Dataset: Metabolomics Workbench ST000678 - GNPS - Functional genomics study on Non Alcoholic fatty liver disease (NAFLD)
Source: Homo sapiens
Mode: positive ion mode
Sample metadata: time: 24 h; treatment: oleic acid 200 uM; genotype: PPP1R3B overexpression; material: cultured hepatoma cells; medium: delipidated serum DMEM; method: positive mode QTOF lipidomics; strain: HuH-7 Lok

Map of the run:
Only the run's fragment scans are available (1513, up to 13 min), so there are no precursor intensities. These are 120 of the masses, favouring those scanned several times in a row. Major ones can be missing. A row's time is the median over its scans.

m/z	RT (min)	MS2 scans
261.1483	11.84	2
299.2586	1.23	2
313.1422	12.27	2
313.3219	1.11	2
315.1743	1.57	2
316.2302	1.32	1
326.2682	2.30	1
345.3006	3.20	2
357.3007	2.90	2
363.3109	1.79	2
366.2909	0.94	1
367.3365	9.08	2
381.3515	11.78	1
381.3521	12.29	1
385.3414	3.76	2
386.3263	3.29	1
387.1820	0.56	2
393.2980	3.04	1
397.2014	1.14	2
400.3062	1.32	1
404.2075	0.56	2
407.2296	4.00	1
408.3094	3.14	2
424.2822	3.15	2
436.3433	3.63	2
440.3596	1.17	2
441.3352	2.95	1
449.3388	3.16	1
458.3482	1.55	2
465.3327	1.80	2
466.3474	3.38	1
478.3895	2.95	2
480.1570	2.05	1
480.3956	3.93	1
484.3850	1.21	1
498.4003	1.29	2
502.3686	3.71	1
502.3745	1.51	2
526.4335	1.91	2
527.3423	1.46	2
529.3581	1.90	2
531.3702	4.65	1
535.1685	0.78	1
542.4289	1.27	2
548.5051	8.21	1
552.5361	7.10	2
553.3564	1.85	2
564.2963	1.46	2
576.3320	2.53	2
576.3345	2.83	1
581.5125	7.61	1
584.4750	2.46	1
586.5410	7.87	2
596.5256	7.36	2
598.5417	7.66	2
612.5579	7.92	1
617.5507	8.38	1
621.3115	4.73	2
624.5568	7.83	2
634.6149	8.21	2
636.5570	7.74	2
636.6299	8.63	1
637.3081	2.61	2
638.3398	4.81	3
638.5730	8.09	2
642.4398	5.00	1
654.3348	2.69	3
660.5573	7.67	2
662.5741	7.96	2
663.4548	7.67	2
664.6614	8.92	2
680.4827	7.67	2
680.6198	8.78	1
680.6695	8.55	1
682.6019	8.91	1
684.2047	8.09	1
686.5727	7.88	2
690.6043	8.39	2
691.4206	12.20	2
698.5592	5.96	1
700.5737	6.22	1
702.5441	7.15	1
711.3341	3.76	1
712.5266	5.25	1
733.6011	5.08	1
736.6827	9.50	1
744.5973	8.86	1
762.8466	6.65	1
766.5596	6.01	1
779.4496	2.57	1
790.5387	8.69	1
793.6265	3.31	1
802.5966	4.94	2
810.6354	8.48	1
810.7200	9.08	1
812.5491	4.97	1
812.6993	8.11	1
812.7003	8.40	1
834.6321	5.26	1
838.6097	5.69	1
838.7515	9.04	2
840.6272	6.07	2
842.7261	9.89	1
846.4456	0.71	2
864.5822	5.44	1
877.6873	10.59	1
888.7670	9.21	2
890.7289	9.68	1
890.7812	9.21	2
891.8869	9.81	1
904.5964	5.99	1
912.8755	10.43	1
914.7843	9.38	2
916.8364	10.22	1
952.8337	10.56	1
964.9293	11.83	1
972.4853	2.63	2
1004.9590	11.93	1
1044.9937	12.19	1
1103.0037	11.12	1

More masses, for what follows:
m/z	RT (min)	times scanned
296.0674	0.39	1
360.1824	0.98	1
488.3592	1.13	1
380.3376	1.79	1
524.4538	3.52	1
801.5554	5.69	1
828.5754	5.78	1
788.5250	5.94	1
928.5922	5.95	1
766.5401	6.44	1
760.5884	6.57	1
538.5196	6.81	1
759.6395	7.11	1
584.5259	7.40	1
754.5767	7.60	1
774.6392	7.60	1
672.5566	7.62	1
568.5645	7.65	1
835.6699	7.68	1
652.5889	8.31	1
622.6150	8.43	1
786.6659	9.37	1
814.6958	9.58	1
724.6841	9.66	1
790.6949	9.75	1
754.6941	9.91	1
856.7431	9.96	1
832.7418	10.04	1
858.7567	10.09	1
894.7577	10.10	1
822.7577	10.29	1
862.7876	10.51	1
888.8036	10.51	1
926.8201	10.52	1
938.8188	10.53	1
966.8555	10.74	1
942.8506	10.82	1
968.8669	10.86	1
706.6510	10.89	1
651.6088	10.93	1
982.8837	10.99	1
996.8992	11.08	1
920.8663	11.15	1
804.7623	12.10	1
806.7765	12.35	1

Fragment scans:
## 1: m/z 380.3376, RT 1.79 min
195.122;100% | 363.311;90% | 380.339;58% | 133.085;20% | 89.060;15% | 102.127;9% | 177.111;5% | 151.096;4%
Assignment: Likely 3,6,9,12-Tetraoxatetracosan-1-ol, CCCCCCCCCCCCOCCOCCOCCOCCO or a close isomer (C20H42O5, [M+NH4]+). (p = 0.79). Likely class: Organooxygen compounds.
Peak formulas, by exact mass: m/z 380.339 C20H46NO5+ precursor; m/z 363.311 C20H43O5+ loss of NH3; m/z 195.122 C8H19O5+ loss of C12H27N; m/z 151.096 C6H15O4+

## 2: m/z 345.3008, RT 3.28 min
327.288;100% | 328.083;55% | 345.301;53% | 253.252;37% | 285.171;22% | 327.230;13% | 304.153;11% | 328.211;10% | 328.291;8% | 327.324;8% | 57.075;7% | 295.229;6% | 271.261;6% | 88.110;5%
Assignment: Tentatively the lipid MG 17:0 (C20H40O4, [M+H]+). This scan alone may not settle the call. (p = 0.53).
Peak formulas, by exact mass: m/z 345.301 C20H41O4+ precursor; m/z 327.288 C20H39O3+ loss of H2O; m/z 253.252 C17H33O+ loss of C3H8O3

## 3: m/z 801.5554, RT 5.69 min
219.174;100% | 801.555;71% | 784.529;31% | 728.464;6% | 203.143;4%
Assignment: Tentatively Irganox 3114, CC(C)(C)c1cc(Cn2c(=O)n(Cc3cc(C(C)(C)C)c(O)c(C(C)(C)C)c3)c(=O)n(Cc3cc(C(C)(C)C)c(O)c(C(C)(C)C)c3)c2=O)cc(C(C)(C)C)c1O (C48H69N3O6, [M+NH4]+). (p = 0.66). Likely class: Benzene and substituted derivatives.
Peak formulas, by exact mass: m/z 801.555 C48H73N4O6+ precursor; m/z 784.529 C48H70N3O6+ loss of NH3; m/z 728.464 C44H62N3O6+ loss of C4H11N; m/z 219.174 C15H23O+; m/z 203.143 C14H19O+
Possible structures for C48H69N3O6 [M+NH4]+ (probability): 0.66 Irganox 3114, CC(C)(C)c1cc(Cn2c(=O)n(Cc3cc(C(C)(C)C)c(O)c(C(C)(C)C)c3)c(=O)n(Cc3cc(C(C)(C)C)c(O)c(C(C)(C)C)c3)c2=O)cc(C(C)(C)C)c1O; 0.34 something else

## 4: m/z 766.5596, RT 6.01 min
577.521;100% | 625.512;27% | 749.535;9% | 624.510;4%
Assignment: [M+NH4]+ of PG 34:1, C40H77O10P (rule-based lipid annotation). Only the total of carbons and double bonds is known.
Peak formulas, by exact mass: m/z 749.535 C40H78O10P+ loss of NH3; m/z 624.510 C37H71NO4P+; m/z 577.521 C37H69O4+

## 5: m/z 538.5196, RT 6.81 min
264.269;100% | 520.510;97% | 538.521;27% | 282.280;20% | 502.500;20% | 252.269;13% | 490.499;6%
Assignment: Fragments are those of a ceramide. Mass fits Cer 18:1;O2/16:0, C34H67NO3, as [M+H]+.
Peak formulas, by exact mass: m/z 538.521 C34H68NO3+ precursor; m/z 520.510 C34H66NO2+ loss of H2O; m/z 502.500 C34H64NO+ loss of 2 H2O; m/z 490.499 C33H64NO+ loss of CH4O2; m/z 282.280 C18H36NO+; m/z 264.269 C18H34N+; m/z 252.269 C17H34N+

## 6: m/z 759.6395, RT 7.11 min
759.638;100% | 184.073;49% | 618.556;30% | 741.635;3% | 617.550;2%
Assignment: sphingomyelin; SM 38:1;O2; C43H87N2O6P; [M+H]+.
Peak formulas, by exact mass: m/z 759.638 C43H88N2O6P+ precursor; m/z 618.556 C36H77NO4P+ loss of C7H11NO2; m/z 184.073 C5H15NO4P+

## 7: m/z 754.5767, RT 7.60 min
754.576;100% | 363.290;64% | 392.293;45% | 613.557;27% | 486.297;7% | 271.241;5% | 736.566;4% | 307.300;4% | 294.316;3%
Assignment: Tentatively the lipid PE O-38:4 (C43H80NO7P, [M+H]+). (p = 0.60).
Peak formulas, by exact mass: m/z 754.576 C43H81NO7P+ precursor; m/z 736.566 C43H79NO6P+ loss of H2O; m/z 613.557 C41H73O3+ loss of C2H8NO4P; m/z 486.297 C25H45NO6P+; m/z 363.290 C23H39O3+; m/z 307.300 C21H39O+; m/z 294.316 C20H40N+; m/z 271.241 C20H31+

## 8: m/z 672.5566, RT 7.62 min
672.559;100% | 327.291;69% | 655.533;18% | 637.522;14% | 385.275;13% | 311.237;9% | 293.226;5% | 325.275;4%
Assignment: diacylglycerol; DG 17:0_22:6; C42H70O5; [M+NH4]+.
Peak formulas, by exact mass: m/z 672.559 C42H74NO5+ precursor; m/z 655.533 C42H71O5+ loss of NH3; m/z 637.522 C42H69O4+ loss of H2O + NH3; m/z 385.275 C25H37O3+; m/z 327.291 C20H39O3+; m/z 325.275 C20H37O3+; m/z 311.237 C22H31O+; m/z 293.226 C22H29+

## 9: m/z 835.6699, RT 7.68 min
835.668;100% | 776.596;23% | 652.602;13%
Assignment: Likely the lipid SM 42:2;O2 (C47H93N2O6P, [M+Na]+). (p = 0.81).
Peak formulas, by exact mass: m/z 835.668 C47H93N2NaO6P+ precursor; m/z 776.596 C44H84NNaO6P+ loss of C3H9N

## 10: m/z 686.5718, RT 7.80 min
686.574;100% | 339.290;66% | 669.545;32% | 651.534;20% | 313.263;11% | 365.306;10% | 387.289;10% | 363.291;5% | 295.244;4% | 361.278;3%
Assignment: Level 3: DG 40:6 | C43H72O5 | [M+NH4]+.
Peak formulas, by exact mass: m/z 686.574 C43H76NO5+ precursor; m/z 669.545 C43H73O5+ loss of NH3; m/z 651.534 C43H71O4+ loss of H2O + NH3; m/z 387.289 C25H39O3+; m/z 365.306 C23H41O3+; m/z 363.291 C23H39O3+; m/z 339.290 C21H39O3+

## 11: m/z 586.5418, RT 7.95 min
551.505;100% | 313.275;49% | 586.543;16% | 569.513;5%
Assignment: diacylglycerol; DG 16:0_16:0; C35H68O5; [M+NH4]+. The spectrum gives chain length, not branching or attachment site.
Peak formulas, by exact mass: m/z 586.543 C35H72NO5+ precursor; m/z 569.513 C35H69O5+ loss of NH3; m/z 551.505 C35H67O4+ loss of H2O + NH3; m/z 313.275 C19H37O3+

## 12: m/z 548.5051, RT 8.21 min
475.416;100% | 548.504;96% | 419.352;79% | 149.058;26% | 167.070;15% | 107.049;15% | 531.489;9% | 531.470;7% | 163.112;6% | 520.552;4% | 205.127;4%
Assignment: Likely Irganox 1076, CCCCCCCCCCCCCCCCCCOC(=O)CCc1cc(C(C)(C)C)c(O)c(C(C)(C)C)c1 or a close isomer (C35H62O3, [M+NH4]+). (p = 0.77). Likely class: Fatty Acyls.
Peak formulas, by exact mass: m/z 548.504 C35H66NO3+ precursor; m/z 475.416 C31H55O3+ loss of C4H11N; m/z 419.352 C27H47O3+ loss of C8H19N; m/z 167.070 C9H11O3+; m/z 163.112 C11H15O+; m/z 107.049 C7H7O+

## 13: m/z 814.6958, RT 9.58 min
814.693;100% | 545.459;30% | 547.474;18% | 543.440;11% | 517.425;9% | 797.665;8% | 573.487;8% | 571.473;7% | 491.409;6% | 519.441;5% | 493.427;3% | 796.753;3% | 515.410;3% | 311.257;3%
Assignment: [M+NH4]+ of TG 48:5, C51H88O6 (rule-based lipid annotation). Sum composition; the individual chains are not resolved.
Peak formulas, by exact mass: m/z 814.693 C51H92NO6+ precursor; m/z 797.665 C51H89O6+ loss of NH3; m/z 573.487 C37H65O4+; m/z 571.473 C37H63O4+; m/z 547.474 C35H63O4+; m/z 545.459 C35H61O4+; m/z 543.440 C35H59O4+; m/z 519.441 C33H59O4+; m/z 517.425 C33H57O4+; m/z 515.410 C33H55O4+; m/z 491.409 C31H55O4+; m/z 311.257 C19H35O3+

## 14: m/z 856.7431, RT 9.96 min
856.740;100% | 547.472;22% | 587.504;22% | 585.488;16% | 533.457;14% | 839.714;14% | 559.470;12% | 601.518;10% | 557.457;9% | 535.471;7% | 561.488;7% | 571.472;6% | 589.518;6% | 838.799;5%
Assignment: triacylglycerol; TG 51:5; C54H94O6; [M+NH4]+.
Peak formulas, by exact mass: m/z 856.740 C54H98NO6+ precursor; m/z 839.714 C54H95O6+ loss of NH3; m/z 601.518 C39H69O4+; m/z 589.518 C38H69O4+; m/z 587.504 C38H67O4+; m/z 585.488 C38H65O4+; m/z 571.472 C37H63O4+; m/z 561.488 C36H65O4+; m/z 559.470 C36H63O4+; m/z 557.457 C36H61O4+; m/z 547.472 C35H63O4+; m/z 535.471 C34H63O4+; m/z 533.457 C34H61O4+

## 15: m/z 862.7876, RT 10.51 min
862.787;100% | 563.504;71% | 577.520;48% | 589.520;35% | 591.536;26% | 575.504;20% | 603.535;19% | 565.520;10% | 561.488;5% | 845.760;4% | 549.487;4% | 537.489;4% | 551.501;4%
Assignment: triacylglycerol; TG 51:2; C54H100O6; [M+NH4]+.
Peak formulas, by exact mass: m/z 862.787 C54H104NO6+ precursor; m/z 845.760 C54H101O6+ loss of NH3; m/z 603.535 C39H71O4+; m/z 591.536 C38H71O4+; m/z 589.520 C38H69O4+; m/z 577.520 C37H69O4+; m/z 575.504 C37H67O4+; m/z 565.520 C36H69O4+; m/z 563.504 C36H67O4+; m/z 561.488 C36H65O4+; m/z 551.501 C35H67O4+; m/z 549.487 C35H65O4+; m/z 537.489 C34H65O4+

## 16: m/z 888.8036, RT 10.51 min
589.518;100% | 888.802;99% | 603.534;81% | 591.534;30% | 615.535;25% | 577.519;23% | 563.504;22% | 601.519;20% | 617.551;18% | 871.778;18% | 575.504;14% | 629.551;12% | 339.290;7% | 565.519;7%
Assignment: Level 3: TG 53:3 | C56H102O6 | [M+NH4]+.
Peak formulas, by exact mass: m/z 888.802 C56H106NO6+ precursor; m/z 871.778 C56H103O6+ loss of NH3; m/z 629.551 C41H73O4+; m/z 617.551 C40H73O4+; m/z 615.535 C40H71O4+; m/z 603.534 C39H71O4+; m/z 601.519 C39H69O4+; m/z 591.534 C38H71O4+; m/z 589.518 C38H69O4+; m/z 577.519 C37H69O4+; m/z 575.504 C37H67O4+; m/z 565.519 C36H69O4+; m/z 563.504 C36H67O4+; m/z 339.290 C21H39O3+

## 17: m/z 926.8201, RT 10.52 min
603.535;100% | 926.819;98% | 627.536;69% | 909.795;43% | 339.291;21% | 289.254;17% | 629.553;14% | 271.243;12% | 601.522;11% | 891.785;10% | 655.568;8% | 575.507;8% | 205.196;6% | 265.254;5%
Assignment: Lipid: TG 56:5 (C59H104O6, [M+NH4]+).
Peak formulas, by exact mass: m/z 926.819 C59H108NO6+ precursor; m/z 909.795 C59H105O6+ loss of NH3; m/z 891.785 C59H103O5+ loss of H2O + NH3; m/z 655.568 C43H75O4+; m/z 629.553 C41H73O4+; m/z 627.536 C41H71O4+; m/z 603.535 C39H71O4+; m/z 601.522 C39H69O4+; m/z 339.291 C21H39O3+; m/z 289.254 C20H33O+; m/z 271.243 C20H31+; m/z 265.254 C18H33O+; m/z 205.196 C15H25+

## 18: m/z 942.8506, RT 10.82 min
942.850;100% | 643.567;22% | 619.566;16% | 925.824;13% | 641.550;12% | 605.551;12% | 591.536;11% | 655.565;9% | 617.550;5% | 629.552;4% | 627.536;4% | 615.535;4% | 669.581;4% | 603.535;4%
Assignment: Level 3: TG 57:4 | C60H108O6 | [M+NH4]+.
Peak formulas, by exact mass: m/z 942.850 C60H112NO6+ precursor; m/z 925.824 C60H109O6+ loss of NH3; m/z 669.581 C44H77O4+; m/z 655.565 C43H75O4+; m/z 643.567 C42H75O4+; m/z 641.550 C42H73O4+; m/z 629.552 C41H73O4+; m/z 627.536 C41H71O4+; m/z 619.566 C40H75O4+; m/z 617.550 C40H73O4+; m/z 615.535 C40H71O4+; m/z 605.551 C39H73O4+; m/z 603.535 C39H71O4+; m/z 591.536 C38H71O4+

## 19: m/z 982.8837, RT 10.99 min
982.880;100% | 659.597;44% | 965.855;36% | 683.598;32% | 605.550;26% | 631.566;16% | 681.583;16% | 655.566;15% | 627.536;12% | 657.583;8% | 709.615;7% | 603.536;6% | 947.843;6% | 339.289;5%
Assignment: triacylglycerol; TG 60:5; C63H112O6; [M+NH4]+.
Peak formulas, by exact mass: m/z 982.880 C63H116NO6+ precursor; m/z 965.855 C63H113O6+ loss of NH3; m/z 947.843 C63H111O5+ loss of H2O + NH3; m/z 709.615 C47H81O4+; m/z 683.598 C45H79O4+; m/z 681.583 C45H77O4+; m/z 659.597 C43H79O4+; m/z 657.583 C43H77O4+; m/z 655.566 C43H75O4+; m/z 631.566 C41H75O4+; m/z 627.536 C41H71O4+; m/z 605.550 C39H73O4+; m/z 603.536 C39H71O4+; m/z 339.289 C21H39O3+

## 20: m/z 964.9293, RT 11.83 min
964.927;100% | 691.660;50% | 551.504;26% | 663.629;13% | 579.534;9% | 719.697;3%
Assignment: [M+NH4]+ of TG 58:0, C61H118O6 (rule-based lipid annotation).
Peak formulas, by exact mass: m/z 964.927 C61H122NO6+ precursor; m/z 691.660 C45H87O4+; m/z 663.629 C43H83O4+; m/z 579.534 C37H71O4+; m/z 551.504 C35H67O4+

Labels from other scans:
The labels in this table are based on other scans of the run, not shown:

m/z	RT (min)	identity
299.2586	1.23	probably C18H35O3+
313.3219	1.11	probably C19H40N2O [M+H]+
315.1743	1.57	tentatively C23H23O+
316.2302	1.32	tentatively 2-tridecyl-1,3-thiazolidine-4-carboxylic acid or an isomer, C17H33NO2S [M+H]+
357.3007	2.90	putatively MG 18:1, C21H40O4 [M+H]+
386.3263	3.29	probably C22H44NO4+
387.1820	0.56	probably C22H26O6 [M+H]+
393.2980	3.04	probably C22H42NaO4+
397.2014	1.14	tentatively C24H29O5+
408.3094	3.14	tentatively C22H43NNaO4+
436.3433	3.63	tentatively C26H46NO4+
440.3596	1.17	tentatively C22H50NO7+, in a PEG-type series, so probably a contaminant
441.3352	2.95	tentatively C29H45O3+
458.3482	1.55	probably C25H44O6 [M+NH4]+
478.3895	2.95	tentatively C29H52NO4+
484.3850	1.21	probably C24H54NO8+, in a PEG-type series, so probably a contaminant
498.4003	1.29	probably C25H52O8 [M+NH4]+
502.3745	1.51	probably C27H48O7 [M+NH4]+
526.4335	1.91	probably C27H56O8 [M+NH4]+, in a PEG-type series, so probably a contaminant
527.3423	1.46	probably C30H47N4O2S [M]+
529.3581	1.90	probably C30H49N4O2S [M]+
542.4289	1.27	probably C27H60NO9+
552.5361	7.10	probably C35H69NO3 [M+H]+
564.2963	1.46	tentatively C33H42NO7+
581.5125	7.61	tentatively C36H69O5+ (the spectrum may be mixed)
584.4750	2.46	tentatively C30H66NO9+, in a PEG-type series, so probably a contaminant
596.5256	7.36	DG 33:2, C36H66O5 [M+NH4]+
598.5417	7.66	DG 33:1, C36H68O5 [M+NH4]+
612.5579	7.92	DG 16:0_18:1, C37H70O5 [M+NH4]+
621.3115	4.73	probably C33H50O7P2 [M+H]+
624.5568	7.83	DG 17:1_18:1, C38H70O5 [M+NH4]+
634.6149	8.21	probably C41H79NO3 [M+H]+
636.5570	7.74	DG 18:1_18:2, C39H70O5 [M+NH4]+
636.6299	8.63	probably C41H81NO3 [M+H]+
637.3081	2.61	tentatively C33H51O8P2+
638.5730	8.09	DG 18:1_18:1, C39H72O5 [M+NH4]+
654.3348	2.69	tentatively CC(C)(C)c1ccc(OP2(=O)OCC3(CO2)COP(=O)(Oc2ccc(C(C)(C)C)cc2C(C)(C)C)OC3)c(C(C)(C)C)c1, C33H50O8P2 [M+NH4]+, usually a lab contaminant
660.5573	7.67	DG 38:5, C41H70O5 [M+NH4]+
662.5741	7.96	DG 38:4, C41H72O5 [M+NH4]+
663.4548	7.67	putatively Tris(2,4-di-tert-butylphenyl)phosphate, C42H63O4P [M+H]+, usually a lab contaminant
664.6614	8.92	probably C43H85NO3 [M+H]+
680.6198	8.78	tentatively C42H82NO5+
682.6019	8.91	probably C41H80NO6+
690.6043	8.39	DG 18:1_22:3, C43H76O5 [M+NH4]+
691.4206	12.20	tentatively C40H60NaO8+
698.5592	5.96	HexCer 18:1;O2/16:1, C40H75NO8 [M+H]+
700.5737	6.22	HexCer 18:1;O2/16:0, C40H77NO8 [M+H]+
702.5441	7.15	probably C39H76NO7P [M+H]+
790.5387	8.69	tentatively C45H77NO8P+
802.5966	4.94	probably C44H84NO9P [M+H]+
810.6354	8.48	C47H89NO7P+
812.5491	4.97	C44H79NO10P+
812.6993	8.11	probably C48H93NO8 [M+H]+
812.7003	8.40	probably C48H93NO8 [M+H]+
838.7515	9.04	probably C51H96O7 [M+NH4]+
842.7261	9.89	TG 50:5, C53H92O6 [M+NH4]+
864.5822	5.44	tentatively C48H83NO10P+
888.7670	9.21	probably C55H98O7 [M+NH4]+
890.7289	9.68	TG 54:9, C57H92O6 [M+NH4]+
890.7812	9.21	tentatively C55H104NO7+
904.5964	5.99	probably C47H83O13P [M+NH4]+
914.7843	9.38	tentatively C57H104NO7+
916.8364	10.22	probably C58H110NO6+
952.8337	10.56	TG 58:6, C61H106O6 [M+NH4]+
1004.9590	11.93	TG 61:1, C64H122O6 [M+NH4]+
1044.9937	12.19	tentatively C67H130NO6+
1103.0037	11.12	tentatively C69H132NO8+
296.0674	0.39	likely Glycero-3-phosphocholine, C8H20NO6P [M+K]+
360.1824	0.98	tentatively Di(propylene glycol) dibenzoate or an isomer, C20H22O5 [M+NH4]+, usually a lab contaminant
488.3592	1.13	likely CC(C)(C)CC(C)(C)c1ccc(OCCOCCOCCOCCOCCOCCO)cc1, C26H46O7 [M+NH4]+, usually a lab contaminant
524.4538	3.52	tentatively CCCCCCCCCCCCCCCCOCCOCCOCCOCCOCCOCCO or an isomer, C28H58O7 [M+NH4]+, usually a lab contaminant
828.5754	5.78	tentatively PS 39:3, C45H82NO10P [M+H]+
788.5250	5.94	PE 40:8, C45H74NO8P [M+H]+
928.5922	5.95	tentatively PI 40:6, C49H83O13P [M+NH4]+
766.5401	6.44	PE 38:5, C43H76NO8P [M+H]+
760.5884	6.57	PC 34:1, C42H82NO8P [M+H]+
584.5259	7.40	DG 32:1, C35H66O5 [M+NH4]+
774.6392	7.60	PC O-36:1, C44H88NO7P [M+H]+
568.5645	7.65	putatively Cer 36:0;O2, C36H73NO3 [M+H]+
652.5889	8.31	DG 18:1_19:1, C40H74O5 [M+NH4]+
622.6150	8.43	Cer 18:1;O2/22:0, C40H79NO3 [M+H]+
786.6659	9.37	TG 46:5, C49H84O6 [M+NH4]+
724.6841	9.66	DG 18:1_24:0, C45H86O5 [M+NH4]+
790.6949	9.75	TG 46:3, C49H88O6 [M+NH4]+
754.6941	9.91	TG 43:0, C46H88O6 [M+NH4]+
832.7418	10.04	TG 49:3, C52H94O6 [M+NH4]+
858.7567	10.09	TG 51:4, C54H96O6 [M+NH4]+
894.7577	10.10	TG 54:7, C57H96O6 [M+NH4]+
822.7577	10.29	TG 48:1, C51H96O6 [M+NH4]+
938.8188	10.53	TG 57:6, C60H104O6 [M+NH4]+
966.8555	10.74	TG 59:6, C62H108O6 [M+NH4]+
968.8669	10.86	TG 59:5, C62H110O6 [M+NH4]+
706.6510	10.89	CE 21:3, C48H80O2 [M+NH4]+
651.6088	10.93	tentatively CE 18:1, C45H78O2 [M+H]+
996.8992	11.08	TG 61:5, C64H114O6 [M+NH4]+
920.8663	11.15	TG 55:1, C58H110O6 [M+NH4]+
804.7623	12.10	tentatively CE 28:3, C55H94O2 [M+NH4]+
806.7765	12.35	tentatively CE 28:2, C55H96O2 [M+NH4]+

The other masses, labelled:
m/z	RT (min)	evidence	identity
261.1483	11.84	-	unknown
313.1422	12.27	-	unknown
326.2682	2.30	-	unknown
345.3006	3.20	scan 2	tentatively MG 17:0, C20H40O4 [M+H]+
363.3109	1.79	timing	probably [M+H]+ of the molecule that gives 380.3376 (likely 3,6,9,12-Tetraoxatetracosan-1-ol or an isomer), usually a lab contaminant
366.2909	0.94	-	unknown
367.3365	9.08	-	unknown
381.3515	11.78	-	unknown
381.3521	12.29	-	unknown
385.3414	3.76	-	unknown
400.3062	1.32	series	likely a PEG-type polymer or detergent, in a series with steps of C2H4O
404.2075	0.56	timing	probably [M+NH4]+ of the molecule that gives 387.1820 (C22H26O6)
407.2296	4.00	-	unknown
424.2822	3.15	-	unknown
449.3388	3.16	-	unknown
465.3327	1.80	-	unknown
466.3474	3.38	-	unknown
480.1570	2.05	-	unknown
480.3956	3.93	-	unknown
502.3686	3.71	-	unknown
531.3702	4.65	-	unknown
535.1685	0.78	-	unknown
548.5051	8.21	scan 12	likely Irganox 1076 or an isomer, C35H62O3 [M+NH4]+, usually a lab contaminant
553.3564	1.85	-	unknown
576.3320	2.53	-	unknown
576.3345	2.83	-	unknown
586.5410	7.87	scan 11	DG 16:0_16:0, C35H68O5 [M+NH4]+
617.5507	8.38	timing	probably [M+H-H2O]+ of the molecule that gives 652.5889 (DG 18:1_19:1)
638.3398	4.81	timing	probably [M+NH4]+ of the molecule that gives 621.3115 (C33H50O7P2)
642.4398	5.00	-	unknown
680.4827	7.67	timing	probably [M+NH4]+ of the molecule that gives 663.4548 (putatively Tris(2,4-di-tert-butylphenyl)phosphate), usually a lab contaminant
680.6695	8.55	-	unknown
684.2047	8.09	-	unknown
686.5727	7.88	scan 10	DG 40:6, C43H72O5 [M+NH4]+
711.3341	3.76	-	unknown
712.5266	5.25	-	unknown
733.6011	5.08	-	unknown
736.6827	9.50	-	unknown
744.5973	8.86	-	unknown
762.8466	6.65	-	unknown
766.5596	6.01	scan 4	PG 34:1 or its isomer BMP, C40H77O10P [M+NH4]+
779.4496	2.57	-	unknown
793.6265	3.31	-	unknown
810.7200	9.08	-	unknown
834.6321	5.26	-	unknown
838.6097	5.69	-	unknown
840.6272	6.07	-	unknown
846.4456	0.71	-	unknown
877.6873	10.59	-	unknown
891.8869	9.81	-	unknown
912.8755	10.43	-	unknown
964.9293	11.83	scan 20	TG 58:0, C61H118O6 [M+NH4]+
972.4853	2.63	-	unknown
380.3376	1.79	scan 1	likely 3,6,9,12-Tetraoxatetracosan-1-ol or an isomer, C20H42O5 [M+NH4]+, usually a lab contaminant
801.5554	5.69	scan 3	tentatively Irganox 3114, C48H69N3O6 [M+NH4]+, usually a lab contaminant
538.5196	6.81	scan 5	Cer 18:1;O2/16:0, C34H67NO3 [M+H]+
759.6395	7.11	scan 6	SM 38:1;O2, C43H87N2O6P [M+H]+
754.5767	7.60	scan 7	tentatively PE O-38:4, C43H80NO7P [M+H]+
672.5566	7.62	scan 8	DG 17:0_22:6, C42H70O5 [M+NH4]+
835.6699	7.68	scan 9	likely SM 42:2;O2, C47H93N2O6P [M+Na]+
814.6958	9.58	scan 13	TG 48:5, C51H88O6 [M+NH4]+
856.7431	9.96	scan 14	TG 51:5, C54H94O6 [M+NH4]+
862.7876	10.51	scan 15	TG 51:2, C54H100O6 [M+NH4]+
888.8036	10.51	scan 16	TG 53:3, C56H102O6 [M+NH4]+
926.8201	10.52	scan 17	TG 56:5, C59H104O6 [M+NH4]+
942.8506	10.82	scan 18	TG 57:4, C60H108O6 [M+NH4]+
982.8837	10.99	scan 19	TG 60:5, C63H112O6 [M+NH4]+

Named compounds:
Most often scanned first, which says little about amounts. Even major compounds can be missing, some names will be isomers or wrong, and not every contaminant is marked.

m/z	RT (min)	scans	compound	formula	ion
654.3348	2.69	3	tentatively CC(C)(C)c1ccc(OP2(=O)OCC3(CO2)COP(=O)(Oc2ccc(C(C)(C)C)cc2C(C)(C)C)OC3)c(C(C)(C)C)c1, usually a lab contaminant	C33H50O8P2	[M+NH4]+
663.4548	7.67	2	putatively Tris(2,4-di-tert-butylphenyl)phosphate, usually a lab contaminant	C42H63O4P	[M+H]+
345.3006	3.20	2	tentatively MG 17:0	C20H40O4	[M+H]+
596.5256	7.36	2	DG 33:2	C36H66O5	[M+NH4]+
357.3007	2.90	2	putatively MG 18:1	C21H40O4	[M+H]+
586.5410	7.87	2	DG 16:0_16:0	C35H68O5	[M+NH4]+
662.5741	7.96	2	DG 38:4	C41H72O5	[M+NH4]+
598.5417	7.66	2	DG 33:1	C36H68O5	[M+NH4]+
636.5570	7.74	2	DG 18:1_18:2	C39H70O5	[M+NH4]+
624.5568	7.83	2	DG 17:1_18:1	C38H70O5	[M+NH4]+
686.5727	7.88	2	DG 40:6	C43H72O5	[M+NH4]+
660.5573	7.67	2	DG 38:5	C41H70O5	[M+NH4]+
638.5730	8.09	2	DG 18:1_18:1	C39H72O5	[M+NH4]+
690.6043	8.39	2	DG 18:1_22:3	C43H76O5	[M+NH4]+
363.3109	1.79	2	likely 3,6,9,12-Tetraoxatetracosan-1-ol or an isomer, usually a lab contaminant	C20H42O5	probably [M+H]+
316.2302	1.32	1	tentatively 2-tridecyl-1,3-thiazolidine-4-carboxylic acid or an isomer	C17H33NO2S	[M+H]+
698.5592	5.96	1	HexCer 18:1;O2/16:1	C40H75NO8	[M+H]+
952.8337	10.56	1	TG 58:6	C61H106O6	[M+NH4]+
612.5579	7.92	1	DG 16:0_18:1	C37H70O5	[M+NH4]+
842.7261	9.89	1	TG 50:5	C53H92O6	[M+NH4]+
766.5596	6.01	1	PG 34:1 or its isomer BMP	C40H77O10P	[M+NH4]+
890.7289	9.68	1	TG 54:9	C57H92O6	[M+NH4]+
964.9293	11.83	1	TG 58:0	C61H118O6	[M+NH4]+
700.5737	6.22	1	HexCer 18:1;O2/16:0	C40H77NO8	[M+H]+
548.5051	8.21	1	likely Irganox 1076 or an isomer, usually a lab contaminant	C35H62O3	[M+NH4]+
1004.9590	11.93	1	TG 61:1	C64H122O6	[M+NH4]+
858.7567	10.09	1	TG 51:4	C54H96O6	[M+NH4]+
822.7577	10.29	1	TG 48:1	C51H96O6	[M+NH4]+
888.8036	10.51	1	TG 53:3	C56H102O6	[M+NH4]+
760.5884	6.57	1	PC 34:1	C42H82NO8P	[M+H]+
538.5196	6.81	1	Cer 18:1;O2/16:0	C34H67NO3	[M+H]+
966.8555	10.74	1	TG 59:6	C62H108O6	[M+NH4]+
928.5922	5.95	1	tentatively PI 40:6	C49H83O13P	[M+NH4]+
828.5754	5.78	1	tentatively PS 39:3	C45H82NO10P	[M+H]+
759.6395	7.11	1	SM 38:1;O2	C43H87N2O6P	[M+H]+
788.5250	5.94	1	PE 40:8	C45H74NO8P	[M+H]+
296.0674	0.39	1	likely Glycero-3-phosphocholine	C8H20NO6P	[M+K]+
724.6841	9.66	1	DG 18:1_24:0	C45H86O5	[M+NH4]+
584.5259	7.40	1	DG 32:1	C35H66O5	[M+NH4]+
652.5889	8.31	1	DG 18:1_19:1	C40H74O5	[M+NH4]+
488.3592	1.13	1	likely CC(C)(C)CC(C)(C)c1ccc(OCCOCCOCCOCCOCCOCCO)cc1, usually a lab contaminant	C26H46O7	[M+NH4]+
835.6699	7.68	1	likely SM 42:2;O2	C47H93N2O6P	[M+Na]+
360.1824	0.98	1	tentatively Di(propylene glycol) dibenzoate or an isomer, usually a lab contaminant	C20H22O5	[M+NH4]+
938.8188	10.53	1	TG 57:6	C60H104O6	[M+NH4]+
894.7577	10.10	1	TG 54:7	C57H96O6	[M+NH4]+
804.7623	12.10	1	tentatively CE 28:3	C55H94O2	[M+NH4]+
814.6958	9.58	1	TG 48:5	C51H88O6	[M+NH4]+
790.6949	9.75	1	TG 46:3	C49H88O6	[M+NH4]+
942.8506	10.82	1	TG 57:4	C60H108O6	[M+NH4]+
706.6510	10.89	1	CE 21:3	C48H80O2	[M+NH4]+
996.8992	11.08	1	TG 61:5	C64H114O6	[M+NH4]+
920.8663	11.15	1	TG 55:1	C58H110O6	[M+NH4]+
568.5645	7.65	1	putatively Cer 36:0;O2	C36H73NO3	[M+H]+
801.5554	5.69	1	tentatively Irganox 3114, usually a lab contaminant	C48H69N3O6	[M+NH4]+
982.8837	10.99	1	TG 60:5	C63H112O6	[M+NH4]+
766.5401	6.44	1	PE 38:5	C43H76NO8P	[M+H]+
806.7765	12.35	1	tentatively CE 28:2	C55H96O2	[M+NH4]+
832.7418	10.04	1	TG 49:3	C52H94O6	[M+NH4]+
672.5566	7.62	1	DG 17:0_22:6	C42H70O5	[M+NH4]+
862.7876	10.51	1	TG 51:2	C54H100O6	[M+NH4]+
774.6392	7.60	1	PC O-36:1	C44H88NO7P	[M+H]+
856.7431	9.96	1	TG 51:5	C54H94O6	[M+NH4]+
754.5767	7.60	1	tentatively PE O-38:4	C43H80NO7P	[M+H]+
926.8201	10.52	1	TG 56:5	C59H104O6	[M+NH4]+
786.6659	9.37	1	TG 46:5	C49H84O6	[M+NH4]+
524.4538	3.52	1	tentatively CCCCCCCCCCCCCCCCOCCOCCOCCOCCOCCOCCO or an isomer, usually a lab contaminant	C28H58O7	[M+NH4]+
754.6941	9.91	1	TG 43:0	C46H88O6	[M+NH4]+
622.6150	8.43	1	Cer 18:1;O2/22:0	C40H79NO3	[M+H]+
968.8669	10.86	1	TG 59:5	C62H110O6	[M+NH4]+
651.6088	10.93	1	tentatively CE 18:1	C45H78O2	[M+H]+